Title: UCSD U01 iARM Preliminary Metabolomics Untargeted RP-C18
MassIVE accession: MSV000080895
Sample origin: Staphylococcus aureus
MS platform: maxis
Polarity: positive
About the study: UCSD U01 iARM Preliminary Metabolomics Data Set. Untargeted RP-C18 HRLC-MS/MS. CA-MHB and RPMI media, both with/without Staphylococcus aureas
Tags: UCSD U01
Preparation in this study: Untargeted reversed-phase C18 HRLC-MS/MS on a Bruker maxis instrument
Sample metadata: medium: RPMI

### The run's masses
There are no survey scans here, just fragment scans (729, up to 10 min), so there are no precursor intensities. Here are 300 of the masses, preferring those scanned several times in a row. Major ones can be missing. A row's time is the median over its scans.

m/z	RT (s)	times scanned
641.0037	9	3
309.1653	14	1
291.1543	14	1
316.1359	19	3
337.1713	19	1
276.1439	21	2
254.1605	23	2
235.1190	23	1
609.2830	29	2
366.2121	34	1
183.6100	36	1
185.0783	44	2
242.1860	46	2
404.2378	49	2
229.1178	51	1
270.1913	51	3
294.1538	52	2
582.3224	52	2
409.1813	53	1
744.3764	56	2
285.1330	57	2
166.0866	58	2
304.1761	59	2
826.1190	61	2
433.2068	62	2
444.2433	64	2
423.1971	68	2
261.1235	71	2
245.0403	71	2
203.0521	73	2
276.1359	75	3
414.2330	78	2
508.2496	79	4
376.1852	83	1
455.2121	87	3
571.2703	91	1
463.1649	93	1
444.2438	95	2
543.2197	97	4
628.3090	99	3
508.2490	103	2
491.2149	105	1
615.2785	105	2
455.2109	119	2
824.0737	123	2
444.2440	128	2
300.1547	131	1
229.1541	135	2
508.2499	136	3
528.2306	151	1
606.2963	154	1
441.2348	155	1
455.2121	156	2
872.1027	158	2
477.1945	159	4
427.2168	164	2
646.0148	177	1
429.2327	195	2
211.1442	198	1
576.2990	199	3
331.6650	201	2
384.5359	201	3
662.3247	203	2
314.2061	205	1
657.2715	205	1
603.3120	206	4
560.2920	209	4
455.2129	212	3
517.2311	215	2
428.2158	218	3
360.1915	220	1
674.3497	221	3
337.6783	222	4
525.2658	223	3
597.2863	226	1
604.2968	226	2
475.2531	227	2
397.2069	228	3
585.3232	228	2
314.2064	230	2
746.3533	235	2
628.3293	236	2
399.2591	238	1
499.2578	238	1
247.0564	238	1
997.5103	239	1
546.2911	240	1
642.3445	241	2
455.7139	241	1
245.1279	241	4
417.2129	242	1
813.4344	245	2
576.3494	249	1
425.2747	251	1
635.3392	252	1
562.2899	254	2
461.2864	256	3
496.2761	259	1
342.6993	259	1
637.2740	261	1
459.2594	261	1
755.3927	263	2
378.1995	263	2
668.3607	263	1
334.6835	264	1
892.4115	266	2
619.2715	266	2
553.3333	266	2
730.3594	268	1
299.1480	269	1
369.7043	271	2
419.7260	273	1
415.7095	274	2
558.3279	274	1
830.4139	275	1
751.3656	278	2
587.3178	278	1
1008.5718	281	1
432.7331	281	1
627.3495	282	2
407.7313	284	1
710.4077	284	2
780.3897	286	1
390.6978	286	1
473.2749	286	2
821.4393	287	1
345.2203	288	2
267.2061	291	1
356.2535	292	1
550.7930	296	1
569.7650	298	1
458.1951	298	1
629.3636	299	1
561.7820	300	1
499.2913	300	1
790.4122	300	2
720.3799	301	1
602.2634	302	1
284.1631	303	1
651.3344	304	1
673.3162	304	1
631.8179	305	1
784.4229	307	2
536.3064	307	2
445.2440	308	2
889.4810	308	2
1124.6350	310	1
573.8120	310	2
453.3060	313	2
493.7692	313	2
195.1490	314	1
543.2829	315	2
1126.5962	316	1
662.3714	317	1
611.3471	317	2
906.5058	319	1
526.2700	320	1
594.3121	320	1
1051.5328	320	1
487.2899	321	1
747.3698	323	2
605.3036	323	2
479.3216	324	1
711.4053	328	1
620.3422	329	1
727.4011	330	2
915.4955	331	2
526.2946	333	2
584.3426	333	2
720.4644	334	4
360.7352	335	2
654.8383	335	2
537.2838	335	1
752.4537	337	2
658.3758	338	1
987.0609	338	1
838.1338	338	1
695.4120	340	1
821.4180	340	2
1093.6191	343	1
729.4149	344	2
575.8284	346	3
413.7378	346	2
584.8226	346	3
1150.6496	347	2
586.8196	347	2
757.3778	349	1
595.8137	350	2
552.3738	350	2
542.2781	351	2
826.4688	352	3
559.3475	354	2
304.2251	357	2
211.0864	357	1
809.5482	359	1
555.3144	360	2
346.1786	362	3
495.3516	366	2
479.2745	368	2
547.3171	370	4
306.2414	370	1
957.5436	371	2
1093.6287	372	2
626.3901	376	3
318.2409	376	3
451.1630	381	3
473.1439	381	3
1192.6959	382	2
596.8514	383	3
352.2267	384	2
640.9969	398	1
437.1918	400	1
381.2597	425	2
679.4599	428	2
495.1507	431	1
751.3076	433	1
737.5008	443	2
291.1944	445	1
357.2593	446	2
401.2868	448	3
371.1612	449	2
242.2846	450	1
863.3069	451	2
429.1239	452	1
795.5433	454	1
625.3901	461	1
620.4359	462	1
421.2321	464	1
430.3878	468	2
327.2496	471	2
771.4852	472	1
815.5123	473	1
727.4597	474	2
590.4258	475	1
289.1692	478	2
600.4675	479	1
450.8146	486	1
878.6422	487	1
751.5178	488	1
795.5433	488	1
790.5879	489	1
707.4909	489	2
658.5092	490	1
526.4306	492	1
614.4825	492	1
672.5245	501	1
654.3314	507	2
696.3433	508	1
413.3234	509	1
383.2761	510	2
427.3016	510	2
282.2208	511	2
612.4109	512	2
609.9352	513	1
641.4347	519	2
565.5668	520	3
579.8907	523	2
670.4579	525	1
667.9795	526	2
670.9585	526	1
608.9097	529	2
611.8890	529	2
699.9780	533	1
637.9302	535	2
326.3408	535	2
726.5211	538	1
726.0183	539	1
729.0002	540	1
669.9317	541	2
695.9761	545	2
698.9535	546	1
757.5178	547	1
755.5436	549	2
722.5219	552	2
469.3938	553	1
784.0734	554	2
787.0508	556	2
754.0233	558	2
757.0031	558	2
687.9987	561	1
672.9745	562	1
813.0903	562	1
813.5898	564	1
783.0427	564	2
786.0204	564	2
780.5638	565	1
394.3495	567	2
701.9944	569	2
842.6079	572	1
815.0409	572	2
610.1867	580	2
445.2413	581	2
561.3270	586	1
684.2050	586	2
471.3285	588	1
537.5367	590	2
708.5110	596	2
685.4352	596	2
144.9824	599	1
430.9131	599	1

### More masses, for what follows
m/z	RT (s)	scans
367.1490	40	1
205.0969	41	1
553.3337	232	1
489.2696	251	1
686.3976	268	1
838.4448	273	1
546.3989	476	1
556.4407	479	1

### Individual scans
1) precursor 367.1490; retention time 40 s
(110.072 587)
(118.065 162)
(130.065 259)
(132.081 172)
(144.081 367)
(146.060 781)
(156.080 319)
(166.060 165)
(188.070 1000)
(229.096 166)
[M+H]+ of C17H22N2O7. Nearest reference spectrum 1-beta-D-Glucopyranosyl-L-tryptophan, NC(Cc1cn(C2OC(CO)C(O)C(O)C2O)c2ccccc12)C(=O)O; the fit is partial, so an isomer is as likely. Compound class: Nucleosides, nucleotides, and analogues > Nucleoside and nucleotide analogues.
Peaks:
- m/z 118.065 C8H8N+
- m/z 130.065 C9H8N+
- m/z 132.081 C9H10N+
- m/z 144.081 C10H10N+
- m/z 146.060 C9H8NO+
- m/z 156.080 C11H10N+
- m/z 188.070 C11H10NO2+
- m/z 229.096 C13H13N2O2+

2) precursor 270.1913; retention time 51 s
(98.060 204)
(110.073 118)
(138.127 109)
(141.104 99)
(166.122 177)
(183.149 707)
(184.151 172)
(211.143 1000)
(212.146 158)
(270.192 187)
[M+H]+ of C12H23N5O2; a weak lead is cyclo(L-Leu-Arg), CC(C)CC1NC(=O)C(CCCNC(=N)N)NC1=O or something close to it. Likely class: Carboxylic acids and derivatives.
Peaks:
- m/z 98.060 C5H8NO+
- m/z 138.127 C9H16N+
- m/z 141.104 C7H13N2O+
- m/z 166.122 C10H16NO+
- m/z 183.149 C10H19N2O+ (C2H5N3O lost)
- m/z 270.192 C12H24N5O2+ (precursor)

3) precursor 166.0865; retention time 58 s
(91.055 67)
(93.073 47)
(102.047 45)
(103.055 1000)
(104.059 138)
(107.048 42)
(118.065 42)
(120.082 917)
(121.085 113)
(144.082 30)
Tentative: Phenylalanine (C9H11NO2, [M+H]+), C(c1ccccc1)C(N)C(=O)O, or a close isomer.
Peaks:
- m/z 91.055 C7H7+ (C2H5NO2 lost)
- m/z 103.055 C8H7+ (CH5NO2 lost)
- m/z 120.082 C8H10N+ (CH2O2 lost)

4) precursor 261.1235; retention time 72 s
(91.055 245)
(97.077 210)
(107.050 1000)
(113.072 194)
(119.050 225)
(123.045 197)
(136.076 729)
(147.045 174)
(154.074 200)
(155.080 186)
[M+H]+ of C14H16N2O3. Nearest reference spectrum cyclo(tyrosyl-prolyl), O=C1NC(Cc2ccc(O)cc2)C(=O)N2CCCC12; the fit is partial, so an isomer is as likely.
Peaks:
- m/z 91.055 C7H7+
- m/z 107.050 C7H7O+
- m/z 113.072 C5H9N2O+
- m/z 119.050 C8H7O+
- m/z 136.076 C8H10NO+
- m/z 147.045 C9H7O2+

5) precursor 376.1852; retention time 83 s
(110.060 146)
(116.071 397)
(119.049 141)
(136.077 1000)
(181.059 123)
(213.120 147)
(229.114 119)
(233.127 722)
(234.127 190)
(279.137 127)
[M+H]+ of C19H25N3O5; a weak lead is Pro-Tyr-Pro, O=C(NC(Cc1ccc(O)cc1)C(=O)N1CCCC1C(=O)O)C1CCCN1 or something close to it. A better scan would help confirm this.
Peaks:
- m/z 110.060 C6H8NO+
- m/z 116.071 C5H10NO2+
- m/z 119.049 C8H7O+
- m/z 136.077 C8H10NO+
- m/z 233.127 C13H17N2O2+
- m/z 279.137 C14H19N2O4+ (C5H7NO lost)
Ranked candidates for C19H25N3O5 [M+H]+:
- Pro-Tyr-Pro, O=C(NC(Cc1ccc(O)cc1)C(=O)N1CCCC1C(=O)O)C1CCCN1, p=39%
- Tyr-Pro-Pro, NC(Cc1ccc(O)cc1)C(=O)N1CCCC1C(=O)N1CCCC1C(=O)O, p=3%
- not listed, p=58%

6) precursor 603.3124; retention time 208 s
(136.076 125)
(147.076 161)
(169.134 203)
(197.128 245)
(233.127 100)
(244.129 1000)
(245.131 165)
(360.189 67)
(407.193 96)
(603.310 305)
Likely CC(C)C(N)C(=O)N1CCCC1C(=O)NC(Cc1ccc(O)cc1)C(=O)N1CCCC1C(=O)NC(CCC(N)=O)C(=O)O or a close isomer (C29H42N6O8, [M+H]+). Likely class: Polypeptides.
Peaks:
- m/z 136.076 C8H10NO+
- m/z 147.076 C5H11N2O3+
- m/z 169.134 C9H17N2O+
- m/z 603.310 C29H43N6O8+ (precursor)

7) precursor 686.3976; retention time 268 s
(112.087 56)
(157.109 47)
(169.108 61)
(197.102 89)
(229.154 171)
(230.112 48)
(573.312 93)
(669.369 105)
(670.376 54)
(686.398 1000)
[M+H]+ of C33H51N9O7; a weak lead is CCC(C)C(NC(=O)C1CCCN1C(=O)C(Cc1ccccc1)NC(=O)C1CCCN1C(=O)CNC(=O)C(N)CCCNC(=N)N)C(=O)O or something close to it. Likely class: Polypeptides.
Peaks:
- m/z 112.087 C5H10N3+
- m/z 157.109 C6H13N4O+
- m/z 169.108 C7H13N4O+
- m/z 573.312 C27H41N8O6+
- m/z 669.369 C33H49N8O7+ (NH3 lost)
- m/z 670.376 C32H48N9O7+ (CH4 lost)

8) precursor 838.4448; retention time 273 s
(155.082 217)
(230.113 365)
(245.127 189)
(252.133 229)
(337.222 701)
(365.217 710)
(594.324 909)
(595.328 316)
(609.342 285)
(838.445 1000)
[M+H]+ of C41H59N9O10; a weak lead is CCC(C)C(NC(=O)C1CCCN1C(=O)CNC(=O)C1CCCN1C(=O)C(Cc1ccccc1)NC(=O)C1CCCN1)C(=O)N1CCCC1C(=O)NC(CC(N)=O)C(=O)O or something close to it. Likely class: Peptidomimetics.
Peaks:
- m/z 155.082 C7H11N2O2+
- m/z 838.445 C41H60N9O10+ (precursor)

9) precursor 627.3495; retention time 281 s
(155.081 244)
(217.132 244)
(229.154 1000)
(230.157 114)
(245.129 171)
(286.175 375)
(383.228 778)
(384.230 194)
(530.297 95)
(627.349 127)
Likely Isoleucine, L-prolyl-phenylalanyl-prolylglycyl-prolyl-, CCC(C)C(NC(=O)C1CCCN1C(=O)CNC(=O)C1CCCN1C(=O)C(Cc1ccccc1)NC(=O)C1CCCN1)C(=O)O or a close isomer (C32H46N6O7, [M+H]+).
Peaks:
- m/z 155.081 C7H11N2O2+
- m/z 229.154 C11H21N2O3+
- m/z 245.129 C14H17N2O2+
- m/z 530.297 C27H40N5O6+ (C5H7NO lost)

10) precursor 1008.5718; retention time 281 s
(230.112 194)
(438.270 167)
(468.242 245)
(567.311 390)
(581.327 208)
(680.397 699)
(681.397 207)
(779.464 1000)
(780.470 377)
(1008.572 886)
[M+H]+ of C46H77N11O14; a weak lead is CCC(C)C(NC(=O)C(CCC(=O)O)NC(=O)C(CC(C)C)NC(=O)C(CCC(N)=O)NC(=O)C1CCCN1C(=O)C(N)C(C)C)C(=O)NC(C(=O)N1CCCC1C(=O)NC(CC(N)=O)C(=O)O)C(C)C or something close to it.

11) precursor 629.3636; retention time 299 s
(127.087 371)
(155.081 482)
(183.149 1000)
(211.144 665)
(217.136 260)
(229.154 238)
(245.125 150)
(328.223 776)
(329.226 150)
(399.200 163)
[M+H]+ of C32H48N6O7; a weak lead is CCC(C)C(NC(=O)C1CCCN1C(=O)C(Cc1ccccc1)NC(=O)C1CCCN1C(=O)CN)C(=O)NC(C(=O)O)C(C)C or something close to it.
Peaks:
- m/z 127.087 C6H11N2O+
- m/z 155.081 C7H11N2O2+
- m/z 183.149 C10H19N2O+
- m/z 211.144 C11H19N2O2+
- m/z 217.136 C13H17N2O+
- m/z 229.154 C11H21N2O3+
- m/z 245.125 C9H17N4O4+
Ranked candidates for C32H48N6O7 [M+H]+:
- CCC(C)C(NC(=O)C1CCCN1C(=O)C(Cc1ccccc1)NC(=O)C1CCCN1C(=O)CN)C(=O)NC(C(=O)O)C(C)C, p=33%
- CC(C)CC(NC(=O)C1CCCN1C(=O)C(Cc1ccccc1)NC(=O)C1CCCN1C(=O)CN)C(=O)NC(C(=O)O)C(C)C (in silico), p=4%
- not listed, p=63%

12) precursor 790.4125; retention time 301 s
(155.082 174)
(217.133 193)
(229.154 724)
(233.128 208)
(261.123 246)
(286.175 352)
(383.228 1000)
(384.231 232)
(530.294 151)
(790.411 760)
Likely CCC(C)C(NC(=O)C1CCCN1C(=O)CNC(=O)C1CCCN1C(=O)C(Cc1ccccc1)NC(=O)C1CCCN1C(=O)C(N)Cc1ccc(O)cc1)C(=O)O or a close isomer (C41H55N7O9, [M+H]+).
Peaks:
- m/z 155.082 C7H11N2O2+
- m/z 217.133 C13H17N2O+
- m/z 229.154 C11H21N2O3+
- m/z 233.128 C13H17N2O2+
- m/z 790.411 C41H56N7O9+ (precursor)

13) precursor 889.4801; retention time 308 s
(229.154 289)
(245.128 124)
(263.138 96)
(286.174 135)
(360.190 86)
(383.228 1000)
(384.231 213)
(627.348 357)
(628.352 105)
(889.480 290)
[M+H]+ of C46H64N8O10; a weak lead is CCC(C)C(NC(=O)C1CCCN1C(=O)CNC(=O)C1CCCN1C(=O)C(Cc1ccccc1)NC(=O)C1CCCN1C(=O)C(Cc1ccc(O)cc1)NC(=O)C(N)C(C)C)C(=O)O or something close to it. Likely class: Carboxylic acids and derivatives.
Ranked candidates for C46H64N8O10 [M+H]+:
- CCC(C)C(NC(=O)C1CCCN1C(=O)CNC(=O)C1CCCN1C(=O)C(Cc1ccccc1)NC(=O)C1CCCN1C(=O)C(Cc1ccc(O)cc1)NC(=O)C(N)C(C)C)C(=O)O, p=38%
- not listed, p=62%

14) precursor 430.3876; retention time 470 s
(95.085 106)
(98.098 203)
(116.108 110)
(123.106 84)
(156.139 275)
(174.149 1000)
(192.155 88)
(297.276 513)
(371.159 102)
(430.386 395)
[M]+ of C25H52NO4; a weak lead is bis(2-hydroxyethyl)-methyl-(2-octadecanoyloxyethyl)azanium, CCCCCCCCCCCCCCCCCC(=O)OCC[N+](C)(CCO)CCO or something close to it. A better scan would help confirm this.
Peaks:
- m/z 95.085 C7H11+
- m/z 98.098 C6H12N+
- m/z 116.108 C6H14NO+
- m/z 156.139 C9H18NO+
- m/z 174.149 C9H20NO2+
- m/z 297.276 C19H37O2+
- m/z 430.386 C25H52NO4+ (precursor)

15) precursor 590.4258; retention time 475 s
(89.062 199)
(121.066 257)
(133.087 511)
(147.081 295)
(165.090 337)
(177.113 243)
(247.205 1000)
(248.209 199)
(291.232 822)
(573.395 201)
[M+NH4]+ of C31H56O9; a weak lead is CCCCCCCCCc1ccc(OCCOCCOCCOCCOCCOCCOCCOCCO)cc1 or something close to it. Likely class: Benzene and substituted derivatives.
Peaks:
- m/z 121.066 C8H9O+
- m/z 147.081 C10H11O+
- m/z 165.090 C10H13O2+
- m/z 247.205 C17H27O+
- m/z 291.232 C19H31O2+
Ranked candidates for C31H56O9 [M+NH4]+:
- CCCCCCC(C)(C)c1ccc(OCCOCCOCCOCCOCCOCCOCCOCCO)cc1, p=19%
- CCCCCCCCCc1ccc(OCCOCCOCCOCCOCCOCCOCCOCCO)cc1, p=19%
- not listed, p=62%

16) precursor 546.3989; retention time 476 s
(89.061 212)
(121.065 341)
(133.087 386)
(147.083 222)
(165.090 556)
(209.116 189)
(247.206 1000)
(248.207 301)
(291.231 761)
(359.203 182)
[M+NH4]+ of C29H52O8; a weak lead is CCCCCCCCCc1ccc(OCCOCCOCCOCCOCCOCCOCCO)cc1 or something close to it.
Peaks:
- m/z 121.065 C8H9O+
- m/z 165.090 C10H13O2+
- m/z 209.116 C12H17O3+
- m/z 247.206 C17H27O+
- m/z 291.231 C19H31O2+
Ranked candidates for C29H52O8 [M+NH4]+:
- CCCCCCCCCc1ccc(OCCOCCOCCOCCOCCOCCOCCO)cc1, p=21%
- CCCCCCC(C)(C)c1ccc(OCCOCCOCCOCCOCCOCCOCCO)cc1, p=17%
- not listed, p=62%

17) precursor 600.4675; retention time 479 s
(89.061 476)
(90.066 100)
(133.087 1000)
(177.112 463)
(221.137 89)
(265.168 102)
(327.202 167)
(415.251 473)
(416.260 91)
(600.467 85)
[M+NH4]+ of C30H62O10; a weak lead is Polidocanol, CCCCCCCCCCCCOCCOCCOCCOCCOCCOCCOCCOCCOCCO or something close to it. Likely class: Organooxygen compounds.
Peaks:
- m/z 89.061 C4H9O2+
- m/z 133.087 C6H13O3+
- m/z 177.112 C8H17O4+
- m/z 221.137 C10H21O5+
- m/z 327.202 C14H31O8+
- m/z 415.251 C18H39O10+
- m/z 600.467 C30H66NO10+ (precursor)

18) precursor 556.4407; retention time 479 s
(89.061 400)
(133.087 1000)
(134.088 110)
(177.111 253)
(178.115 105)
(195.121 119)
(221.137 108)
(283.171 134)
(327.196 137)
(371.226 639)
[M+NH4]+ of C28H58O9; a weak lead is Octaethylene glycol monododecyl ether, CCCCCCCCCCCCOCCOCCOCCOCCOCCOCCOCCOCCO or something close to it. Likely class: Organooxygen compounds.
Peaks:
- m/z 89.061 C4H9O2+
- m/z 133.087 C6H13O3+
- m/z 177.111 C8H17O4+
- m/z 221.137 C10H21O5+
- m/z 371.226 C16H35O9+

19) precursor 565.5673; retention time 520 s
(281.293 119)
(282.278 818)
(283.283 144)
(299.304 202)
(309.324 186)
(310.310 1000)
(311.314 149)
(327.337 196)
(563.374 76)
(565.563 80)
Likely N-[2-(hexadecanoylamino)ethyl]octadecanamide, CCCCCCCCCCCCCCCCCC(=O)NCCNC(=O)CCCCCCCCCCCCCCC or a close isomer (C36H72N2O2, [M+H]+).
Peaks:
- m/z 281.293 C18H37N2+
- m/z 282.278 C18H36NO+
- m/z 299.304 C18H39N2O+
- m/z 309.324 C20H41N2+
- m/z 310.310 C20H40NO+
- m/z 327.337 C20H43N2O+
- m/z 565.563 C36H73N2O2+ (precursor)

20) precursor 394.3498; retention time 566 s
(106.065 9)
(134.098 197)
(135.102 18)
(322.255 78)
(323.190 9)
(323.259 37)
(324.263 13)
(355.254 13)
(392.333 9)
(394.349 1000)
[M+H]+ of C28H43N; best candidate, uncertain: DODPA, CC(C)(C)CC(C)(C)c1ccc(Nc2ccc(C(C)(C)CC(C)(C)C)cc2)cc1. Likely class: Benzene and substituted derivatives.
Peaks:
- m/z 106.065 C7H8N+
- m/z 134.098 C9H12N+
- m/z 322.255 C23H32N+ (C5H12 lost)
- m/z 394.349 C28H44N+ (precursor)
Ranked candidates for C28H43N [M+H]+:
- DODPA, CC(C)(C)CC(C)(C)c1ccc(Nc2ccc(C(C)(C)CC(C)(C)C)cc2)cc1, p=69%
- CCCCCC(C)(C)c1ccc(Nc2ccc(C(C)(C)CCCCC)cc2)cc1, p=12%
- CCC(C)(C)C(C)(C)c1ccc(Nc2ccc(C(C)(C)C(C)(C)CC)cc2)cc1, p=4%
- not listed, p=15%

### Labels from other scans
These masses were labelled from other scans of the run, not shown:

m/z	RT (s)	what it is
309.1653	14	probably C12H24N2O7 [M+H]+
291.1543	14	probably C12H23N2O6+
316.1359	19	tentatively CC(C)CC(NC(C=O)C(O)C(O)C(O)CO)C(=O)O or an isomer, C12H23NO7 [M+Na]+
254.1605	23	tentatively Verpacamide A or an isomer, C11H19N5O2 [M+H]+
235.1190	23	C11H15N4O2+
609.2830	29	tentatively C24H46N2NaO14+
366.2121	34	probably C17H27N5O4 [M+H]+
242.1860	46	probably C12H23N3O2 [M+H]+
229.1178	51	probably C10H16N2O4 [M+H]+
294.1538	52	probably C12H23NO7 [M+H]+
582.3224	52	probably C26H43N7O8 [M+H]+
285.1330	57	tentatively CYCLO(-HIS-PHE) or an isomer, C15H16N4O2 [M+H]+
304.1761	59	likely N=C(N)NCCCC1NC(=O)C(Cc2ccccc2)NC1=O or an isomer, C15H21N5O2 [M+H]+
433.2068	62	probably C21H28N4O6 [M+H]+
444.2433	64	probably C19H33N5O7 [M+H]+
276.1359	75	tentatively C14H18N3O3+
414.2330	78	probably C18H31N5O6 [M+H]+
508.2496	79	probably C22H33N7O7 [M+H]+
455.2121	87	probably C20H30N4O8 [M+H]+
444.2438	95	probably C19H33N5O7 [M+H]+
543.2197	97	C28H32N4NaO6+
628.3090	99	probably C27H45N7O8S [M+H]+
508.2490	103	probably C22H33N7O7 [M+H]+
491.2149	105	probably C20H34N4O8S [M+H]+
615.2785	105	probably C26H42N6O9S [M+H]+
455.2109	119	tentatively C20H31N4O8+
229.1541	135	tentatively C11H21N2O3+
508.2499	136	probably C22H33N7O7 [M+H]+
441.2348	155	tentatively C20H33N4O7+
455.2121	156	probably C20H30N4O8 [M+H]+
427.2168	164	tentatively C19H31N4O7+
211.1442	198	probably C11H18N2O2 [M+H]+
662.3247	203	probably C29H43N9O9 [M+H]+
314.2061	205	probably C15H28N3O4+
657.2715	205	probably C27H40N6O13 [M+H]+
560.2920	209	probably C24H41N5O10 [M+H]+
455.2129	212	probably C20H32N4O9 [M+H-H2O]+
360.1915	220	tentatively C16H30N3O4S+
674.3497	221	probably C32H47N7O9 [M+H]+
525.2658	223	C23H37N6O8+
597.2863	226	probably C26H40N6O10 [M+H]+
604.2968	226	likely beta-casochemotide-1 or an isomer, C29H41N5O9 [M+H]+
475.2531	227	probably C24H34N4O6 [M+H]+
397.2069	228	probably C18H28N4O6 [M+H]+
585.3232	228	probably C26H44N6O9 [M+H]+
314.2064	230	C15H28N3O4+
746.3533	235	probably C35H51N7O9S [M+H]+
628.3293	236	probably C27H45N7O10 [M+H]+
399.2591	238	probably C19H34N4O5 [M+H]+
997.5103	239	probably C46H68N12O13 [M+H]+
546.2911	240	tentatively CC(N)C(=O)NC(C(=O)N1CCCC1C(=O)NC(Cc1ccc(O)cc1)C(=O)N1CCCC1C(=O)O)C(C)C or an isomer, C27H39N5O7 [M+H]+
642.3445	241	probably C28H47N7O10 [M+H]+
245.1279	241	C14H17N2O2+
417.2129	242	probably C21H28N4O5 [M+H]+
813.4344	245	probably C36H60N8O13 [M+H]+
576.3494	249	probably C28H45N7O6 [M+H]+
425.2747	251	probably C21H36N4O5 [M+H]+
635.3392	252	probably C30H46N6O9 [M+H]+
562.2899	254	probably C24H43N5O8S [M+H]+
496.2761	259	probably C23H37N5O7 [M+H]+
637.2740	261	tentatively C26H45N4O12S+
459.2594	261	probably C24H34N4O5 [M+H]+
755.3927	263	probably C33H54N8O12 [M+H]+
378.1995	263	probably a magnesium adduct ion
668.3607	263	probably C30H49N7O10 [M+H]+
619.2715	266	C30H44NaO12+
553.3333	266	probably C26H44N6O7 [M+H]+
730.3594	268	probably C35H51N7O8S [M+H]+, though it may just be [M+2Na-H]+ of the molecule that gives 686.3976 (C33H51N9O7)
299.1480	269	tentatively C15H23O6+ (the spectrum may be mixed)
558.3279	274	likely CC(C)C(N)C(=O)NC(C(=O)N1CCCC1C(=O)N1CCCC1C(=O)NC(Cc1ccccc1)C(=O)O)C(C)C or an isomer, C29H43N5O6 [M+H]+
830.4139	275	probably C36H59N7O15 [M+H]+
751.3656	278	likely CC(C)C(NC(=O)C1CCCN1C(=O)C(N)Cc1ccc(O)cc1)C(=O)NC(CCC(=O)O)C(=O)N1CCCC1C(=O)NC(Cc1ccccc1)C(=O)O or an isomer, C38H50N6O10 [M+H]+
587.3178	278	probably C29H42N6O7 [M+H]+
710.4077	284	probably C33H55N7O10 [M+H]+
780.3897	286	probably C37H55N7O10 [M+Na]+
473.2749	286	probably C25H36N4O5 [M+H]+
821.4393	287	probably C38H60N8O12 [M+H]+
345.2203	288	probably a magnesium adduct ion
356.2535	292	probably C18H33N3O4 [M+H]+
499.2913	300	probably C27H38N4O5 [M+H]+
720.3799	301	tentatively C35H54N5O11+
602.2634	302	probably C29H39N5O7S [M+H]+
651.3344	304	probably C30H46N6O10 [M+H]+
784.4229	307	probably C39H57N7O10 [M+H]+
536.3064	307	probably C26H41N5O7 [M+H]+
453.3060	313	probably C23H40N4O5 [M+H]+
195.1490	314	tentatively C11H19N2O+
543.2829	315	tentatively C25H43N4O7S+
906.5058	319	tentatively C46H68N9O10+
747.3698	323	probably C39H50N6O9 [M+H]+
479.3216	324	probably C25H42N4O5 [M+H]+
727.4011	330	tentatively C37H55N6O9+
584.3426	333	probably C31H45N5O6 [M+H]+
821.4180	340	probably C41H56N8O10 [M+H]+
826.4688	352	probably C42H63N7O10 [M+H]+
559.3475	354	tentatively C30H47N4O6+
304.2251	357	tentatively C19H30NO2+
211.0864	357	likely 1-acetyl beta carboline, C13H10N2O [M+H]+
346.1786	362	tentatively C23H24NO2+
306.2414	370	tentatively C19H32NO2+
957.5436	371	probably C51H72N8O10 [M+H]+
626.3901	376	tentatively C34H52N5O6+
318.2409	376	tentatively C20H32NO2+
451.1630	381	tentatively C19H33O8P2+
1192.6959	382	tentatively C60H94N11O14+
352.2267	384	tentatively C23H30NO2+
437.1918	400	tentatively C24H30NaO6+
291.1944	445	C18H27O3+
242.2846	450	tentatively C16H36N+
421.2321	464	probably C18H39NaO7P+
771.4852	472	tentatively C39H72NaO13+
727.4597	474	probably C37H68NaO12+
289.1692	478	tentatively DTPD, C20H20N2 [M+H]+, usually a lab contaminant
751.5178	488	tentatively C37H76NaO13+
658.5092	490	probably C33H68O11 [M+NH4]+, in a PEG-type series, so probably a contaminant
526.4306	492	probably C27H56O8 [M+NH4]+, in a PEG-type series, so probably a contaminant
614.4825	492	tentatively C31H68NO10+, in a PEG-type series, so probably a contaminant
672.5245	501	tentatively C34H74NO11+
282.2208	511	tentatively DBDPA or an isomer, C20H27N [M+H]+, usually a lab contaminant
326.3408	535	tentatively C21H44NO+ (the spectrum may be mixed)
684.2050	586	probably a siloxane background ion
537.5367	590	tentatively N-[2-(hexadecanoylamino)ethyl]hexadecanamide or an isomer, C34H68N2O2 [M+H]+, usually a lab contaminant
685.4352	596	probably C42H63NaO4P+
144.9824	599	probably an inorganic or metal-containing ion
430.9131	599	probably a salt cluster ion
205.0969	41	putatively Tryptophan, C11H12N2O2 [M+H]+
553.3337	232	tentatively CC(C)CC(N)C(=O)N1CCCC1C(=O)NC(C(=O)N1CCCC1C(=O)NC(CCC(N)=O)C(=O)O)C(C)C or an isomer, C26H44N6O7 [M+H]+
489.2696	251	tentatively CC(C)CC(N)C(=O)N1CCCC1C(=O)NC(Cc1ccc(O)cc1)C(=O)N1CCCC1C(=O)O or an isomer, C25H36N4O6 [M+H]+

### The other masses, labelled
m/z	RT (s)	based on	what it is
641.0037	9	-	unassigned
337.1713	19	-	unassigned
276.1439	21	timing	probably [M+Na]+ of the molecule that gives 254.1605 (tentatively Verpacamide A or an isomer)
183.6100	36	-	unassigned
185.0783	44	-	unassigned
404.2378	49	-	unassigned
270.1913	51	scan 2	tentatively cyclo(L-Leu-Arg) or an isomer, C12H23N5O2 [M+H]+
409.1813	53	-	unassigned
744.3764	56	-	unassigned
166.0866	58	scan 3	tentatively Phenylalanine or an isomer, C9H11NO2 [M+H]+
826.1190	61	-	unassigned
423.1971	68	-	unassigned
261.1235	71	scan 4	tentatively cyclo(tyrosyl-prolyl) or an isomer, C14H16N2O3 [M+H]+
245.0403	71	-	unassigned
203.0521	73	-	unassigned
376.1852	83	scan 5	tentatively Pro-Tyr-Pro or an isomer, C19H25N3O5 [M+H]+
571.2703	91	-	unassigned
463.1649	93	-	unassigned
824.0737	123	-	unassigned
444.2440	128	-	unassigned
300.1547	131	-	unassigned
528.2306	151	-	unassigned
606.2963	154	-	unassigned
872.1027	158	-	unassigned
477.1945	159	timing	probably [M+Na]+ of the molecule that gives 455.2121 (C20H30N4O8)
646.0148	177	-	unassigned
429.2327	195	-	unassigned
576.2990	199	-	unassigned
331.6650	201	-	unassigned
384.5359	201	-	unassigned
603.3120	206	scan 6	likely CC(C)C(N)C(=O)N1CCCC1C(=O)NC(Cc1ccc(O)cc1)C(=O)N1CCCC1C(=O)NC(CCC(N)=O)C(=O)O or an isomer, C29H42N6O8 [M+H]+
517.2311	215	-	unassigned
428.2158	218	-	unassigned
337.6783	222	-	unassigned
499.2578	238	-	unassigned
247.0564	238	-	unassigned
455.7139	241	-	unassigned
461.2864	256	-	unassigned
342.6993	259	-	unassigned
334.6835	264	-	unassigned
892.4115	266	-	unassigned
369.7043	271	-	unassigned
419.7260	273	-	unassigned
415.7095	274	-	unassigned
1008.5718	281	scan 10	tentatively CCC(C)C(NC(=O)C(CCC(=O)O)NC(=O)C(CC(C)C)NC(=O)C(CCC(N)=O)NC(=O)C1CCCN1C(=O)C(N)C(C)C)C(=O)NC(C(=O)N1CCCC1C(=O)NC(CC(N)=O)C(=O)O)C(C)C or an isomer, C46H77N11O14 [M+H]+
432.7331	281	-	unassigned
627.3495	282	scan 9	likely Isoleucine, L-prolyl-phenylalanyl-prolylglycyl-prolyl- or an isomer, C32H46N6O7 [M+H]+
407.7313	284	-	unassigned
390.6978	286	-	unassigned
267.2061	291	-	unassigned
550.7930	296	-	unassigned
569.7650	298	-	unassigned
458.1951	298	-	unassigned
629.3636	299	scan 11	tentatively CCC(C)C(NC(=O)C1CCCN1C(=O)C(Cc1ccccc1)NC(=O)C1CCCN1C(=O)CN)C(=O)NC(C(=O)O)C(C)C or an isomer, C32H48N6O7 [M+H]+
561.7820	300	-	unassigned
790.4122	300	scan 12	likely CCC(C)C(NC(=O)C1CCCN1C(=O)CNC(=O)C1CCCN1C(=O)C(Cc1ccccc1)NC(=O)C1CCCN1C(=O)C(N)Cc1ccc(O)cc1)C(=O)O or an isomer, C41H55N7O9 [M+H]+
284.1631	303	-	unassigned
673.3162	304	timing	probably [M+Na]+ of the molecule that gives 651.3344 (C30H46N6O10)
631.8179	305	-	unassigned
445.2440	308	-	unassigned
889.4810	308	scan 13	tentatively CCC(C)C(NC(=O)C1CCCN1C(=O)CNC(=O)C1CCCN1C(=O)C(Cc1ccccc1)NC(=O)C1CCCN1C(=O)C(Cc1ccc(O)cc1)NC(=O)C(N)C(C)C)C(=O)O or an isomer, C46H64N8O10 [M+H]+
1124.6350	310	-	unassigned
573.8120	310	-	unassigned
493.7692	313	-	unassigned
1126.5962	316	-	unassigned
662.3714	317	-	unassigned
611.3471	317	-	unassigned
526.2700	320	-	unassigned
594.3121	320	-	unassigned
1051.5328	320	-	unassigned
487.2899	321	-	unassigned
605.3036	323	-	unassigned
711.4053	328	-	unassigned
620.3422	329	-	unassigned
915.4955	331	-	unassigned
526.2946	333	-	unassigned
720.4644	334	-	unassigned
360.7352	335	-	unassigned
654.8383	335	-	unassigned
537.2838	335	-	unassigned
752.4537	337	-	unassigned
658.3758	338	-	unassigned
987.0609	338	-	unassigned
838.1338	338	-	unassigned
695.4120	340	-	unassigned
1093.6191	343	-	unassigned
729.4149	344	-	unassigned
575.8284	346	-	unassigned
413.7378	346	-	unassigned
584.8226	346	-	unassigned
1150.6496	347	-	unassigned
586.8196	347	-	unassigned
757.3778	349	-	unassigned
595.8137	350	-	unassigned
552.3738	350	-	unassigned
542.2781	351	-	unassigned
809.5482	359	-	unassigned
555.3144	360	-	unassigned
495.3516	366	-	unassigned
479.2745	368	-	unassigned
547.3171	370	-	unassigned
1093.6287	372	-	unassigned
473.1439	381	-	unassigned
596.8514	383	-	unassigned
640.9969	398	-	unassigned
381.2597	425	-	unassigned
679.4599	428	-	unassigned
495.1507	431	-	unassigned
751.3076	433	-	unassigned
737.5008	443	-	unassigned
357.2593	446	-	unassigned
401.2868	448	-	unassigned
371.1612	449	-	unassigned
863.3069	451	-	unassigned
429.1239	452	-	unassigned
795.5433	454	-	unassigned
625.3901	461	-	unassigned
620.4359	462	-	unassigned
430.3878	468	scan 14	tentatively bis(2-hydroxyethyl)-methyl-(2-octadecanoyloxyethyl)azanium or an isomer, C25H52NO4 [M]+, usually a lab contaminant
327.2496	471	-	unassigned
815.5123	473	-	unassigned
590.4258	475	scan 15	tentatively CCCCCCCCCc1ccc(OCCOCCOCCOCCOCCOCCOCCOCCO)cc1 or an isomer, C31H56O9 [M+NH4]+, usually a lab contaminant
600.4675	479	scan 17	tentatively Polidocanol or an isomer, C30H62O10 [M+NH4]+, usually a lab contaminant
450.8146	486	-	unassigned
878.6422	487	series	likely a PEG-type polymer or detergent, one of a series 44.026 Da apart in neutral mass
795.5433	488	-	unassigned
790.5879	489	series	likely a PEG-type polymer or detergent, one of a series 44.026 Da apart in neutral mass
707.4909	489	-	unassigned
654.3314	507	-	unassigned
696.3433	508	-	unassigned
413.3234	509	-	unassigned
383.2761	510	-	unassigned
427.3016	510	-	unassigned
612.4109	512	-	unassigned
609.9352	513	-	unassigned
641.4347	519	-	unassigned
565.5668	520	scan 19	likely N-[2-(hexadecanoylamino)ethyl]octadecanamide or an isomer, C36H72N2O2 [M+H]+, usually a lab contaminant
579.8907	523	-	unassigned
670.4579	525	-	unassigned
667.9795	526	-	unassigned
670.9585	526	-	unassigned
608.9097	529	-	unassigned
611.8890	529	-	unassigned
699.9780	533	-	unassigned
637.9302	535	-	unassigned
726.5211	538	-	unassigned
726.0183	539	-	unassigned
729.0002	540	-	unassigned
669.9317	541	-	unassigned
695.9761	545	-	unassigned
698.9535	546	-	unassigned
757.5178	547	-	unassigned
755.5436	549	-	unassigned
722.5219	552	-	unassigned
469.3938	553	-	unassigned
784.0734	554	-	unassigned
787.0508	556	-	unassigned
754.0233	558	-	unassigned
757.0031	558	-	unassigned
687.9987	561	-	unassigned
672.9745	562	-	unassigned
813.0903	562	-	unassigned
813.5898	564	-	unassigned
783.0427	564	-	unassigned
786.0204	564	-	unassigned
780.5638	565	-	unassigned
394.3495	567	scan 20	tentatively DODPA, C28H43N [M+H]+, usually a lab contaminant
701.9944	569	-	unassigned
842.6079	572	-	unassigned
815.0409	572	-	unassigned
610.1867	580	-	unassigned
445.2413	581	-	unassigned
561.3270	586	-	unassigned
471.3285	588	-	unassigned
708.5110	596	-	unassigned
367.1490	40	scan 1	tentatively 1-beta-D-Glucopyranosyl-L-tryptophan or an isomer, C17H22N2O7 [M+H]+
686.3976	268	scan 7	tentatively CCC(C)C(NC(=O)C1CCCN1C(=O)C(Cc1ccccc1)NC(=O)C1CCCN1C(=O)CNC(=O)C(N)CCCNC(=N)N)C(=O)O or an isomer, C33H51N9O7 [M+H]+
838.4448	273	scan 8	tentatively CCC(C)C(NC(=O)C1CCCN1C(=O)CNC(=O)C1CCCN1C(=O)C(Cc1ccccc1)NC(=O)C1CCCN1)C(=O)N1CCCC1C(=O)NC(CC(N)=O)C(=O)O or an isomer, C41H59N9O10 [M+H]+
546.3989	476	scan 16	tentatively CCCCCCCCCc1ccc(OCCOCCOCCOCCOCCOCCOCCO)cc1 or an isomer, C29H52O8 [M+NH4]+, usually a lab contaminant
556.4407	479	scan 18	tentatively Octaethylene glycol monododecyl ether or an isomer, C28H58O9 [M+NH4]+, usually a lab contaminant

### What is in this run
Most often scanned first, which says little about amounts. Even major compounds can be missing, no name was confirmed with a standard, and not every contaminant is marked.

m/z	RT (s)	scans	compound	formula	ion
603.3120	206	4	likely CC(C)C(N)C(=O)N1CCCC1C(=O)NC(Cc1ccc(O)cc1)C(=O)N1CCCC1C(=O)NC(CCC(N)=O)C(=O)O or an isomer	C29H42N6O8	[M+H]+
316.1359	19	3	tentatively CC(C)CC(NC(C=O)C(O)C(O)C(O)CO)C(=O)O or an isomer	C12H23NO7	[M+Na]+
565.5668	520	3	likely N-[2-(hexadecanoylamino)ethyl]octadecanamide or an isomer, usually a lab contaminant	C36H72N2O2	[M+H]+
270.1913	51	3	tentatively cyclo(L-Leu-Arg) or an isomer	C12H23N5O2	[M+H]+
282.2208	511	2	tentatively DBDPA or an isomer, usually a lab contaminant	C20H27N	[M+H]+
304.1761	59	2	likely N=C(N)NCCCC1NC(=O)C(Cc2ccccc2)NC1=O or an isomer	C15H21N5O2	[M+H]+
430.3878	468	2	tentatively bis(2-hydroxyethyl)-methyl-(2-octadecanoyloxyethyl)azanium or an isomer, usually a lab contaminant	C25H52NO4	[M]+
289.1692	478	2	tentatively DTPD, usually a lab contaminant	C20H20N2	[M+H]+
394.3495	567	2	tentatively DODPA, usually a lab contaminant	C28H43N	[M+H]+
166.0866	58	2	tentatively Phenylalanine or an isomer	C9H11NO2	[M+H]+
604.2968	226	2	likely beta-casochemotide-1 or an isomer	C29H41N5O9	[M+H]+
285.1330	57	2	tentatively CYCLO(-HIS-PHE) or an isomer	C15H16N4O2	[M+H]+
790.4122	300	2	likely CCC(C)C(NC(=O)C1CCCN1C(=O)CNC(=O)C1CCCN1C(=O)C(Cc1ccccc1)NC(=O)C1CCCN1C(=O)C(N)Cc1ccc(O)cc1)C(=O)O or an isomer	C41H55N7O9	[M+H]+
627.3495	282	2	likely Isoleucine, L-prolyl-phenylalanyl-prolylglycyl-prolyl- or an isomer	C32H46N6O7	[M+H]+
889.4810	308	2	tentatively CCC(C)C(NC(=O)C1CCCN1C(=O)CNC(=O)C1CCCN1C(=O)C(Cc1ccccc1)NC(=O)C1CCCN1C(=O)C(Cc1ccc(O)cc1)NC(=O)C(N)C(C)C)C(=O)O or an isomer	C46H64N8O10	[M+H]+
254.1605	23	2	tentatively Verpacamide A or an isomer	C11H19N5O2	[M+H]+
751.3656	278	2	likely CC(C)C(NC(=O)C1CCCN1C(=O)C(N)Cc1ccc(O)cc1)C(=O)NC(CCC(=O)O)C(=O)N1CCCC1C(=O)NC(Cc1ccccc1)C(=O)O or an isomer	C38H50N6O10	[M+H]+
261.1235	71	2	tentatively cyclo(tyrosyl-prolyl) or an isomer	C14H16N2O3	[M+H]+
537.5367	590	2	tentatively N-[2-(hexadecanoylamino)ethyl]hexadecanamide or an isomer, usually a lab contaminant	C34H68N2O2	[M+H]+
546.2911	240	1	tentatively CC(N)C(=O)NC(C(=O)N1CCCC1C(=O)NC(Cc1ccc(O)cc1)C(=O)N1CCCC1C(=O)O)C(C)C or an isomer	C27H39N5O7	[M+H]+
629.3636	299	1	tentatively CCC(C)C(NC(=O)C1CCCN1C(=O)C(Cc1ccccc1)NC(=O)C1CCCN1C(=O)CN)C(=O)NC(C(=O)O)C(C)C or an isomer	C32H48N6O7	[M+H]+
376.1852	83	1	tentatively Pro-Tyr-Pro or an isomer	C19H25N3O5	[M+H]+
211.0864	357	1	likely 1-acetyl beta carboline	C13H10N2O	[M+H]+
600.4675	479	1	tentatively Polidocanol or an isomer, usually a lab contaminant	C30H62O10	[M+NH4]+
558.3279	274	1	likely CC(C)C(N)C(=O)NC(C(=O)N1CCCC1C(=O)N1CCCC1C(=O)NC(Cc1ccccc1)C(=O)O)C(C)C or an isomer	C29H43N5O6	[M+H]+
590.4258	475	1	tentatively CCCCCCCCCc1ccc(OCCOCCOCCOCCOCCOCCOCCOCCO)cc1 or an isomer, usually a lab contaminant	C31H56O9	[M+NH4]+
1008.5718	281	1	tentatively CCC(C)C(NC(=O)C(CCC(=O)O)NC(=O)C(CC(C)C)NC(=O)C(CCC(N)=O)NC(=O)C1CCCN1C(=O)C(N)C(C)C)C(=O)NC(C(=O)N1CCCC1C(=O)NC(CC(N)=O)C(=O)O)C(C)C or an isomer	C46H77N11O14	[M+H]+
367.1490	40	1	tentatively 1-beta-D-Glucopyranosyl-L-tryptophan or an isomer	C17H22N2O7	[M+H]+
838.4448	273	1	tentatively CCC(C)C(NC(=O)C1CCCN1C(=O)CNC(=O)C1CCCN1C(=O)C(Cc1ccccc1)NC(=O)C1CCCN1)C(=O)N1CCCC1C(=O)NC(CC(N)=O)C(=O)O or an isomer	C41H59N9O10	[M+H]+
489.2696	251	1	tentatively CC(C)CC(N)C(=O)N1CCCC1C(=O)NC(Cc1ccc(O)cc1)C(=O)N1CCCC1C(=O)O or an isomer	C25H36N4O6	[M+H]+
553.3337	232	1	tentatively CC(C)CC(N)C(=O)N1CCCC1C(=O)NC(C(=O)N1CCCC1C(=O)NC(CCC(N)=O)C(=O)O)C(C)C or an isomer	C26H44N6O7	[M+H]+
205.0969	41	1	putatively Tryptophan	C11H12N2O2	[M+H]+
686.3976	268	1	tentatively CCC(C)C(NC(=O)C1CCCN1C(=O)C(Cc1ccccc1)NC(=O)C1CCCN1C(=O)CNC(=O)C(N)CCCNC(=N)N)C(=O)O or an isomer	C33H51N9O7	[M+H]+
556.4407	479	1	tentatively Octaethylene glycol monododecyl ether or an isomer, usually a lab contaminant	C28H58O9	[M+NH4]+
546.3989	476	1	tentatively CCCCCCCCCc1ccc(OCCOCCOCCOCCOCCOCCOCCO)cc1 or an isomer, usually a lab contaminant	C29H52O8	[M+NH4]+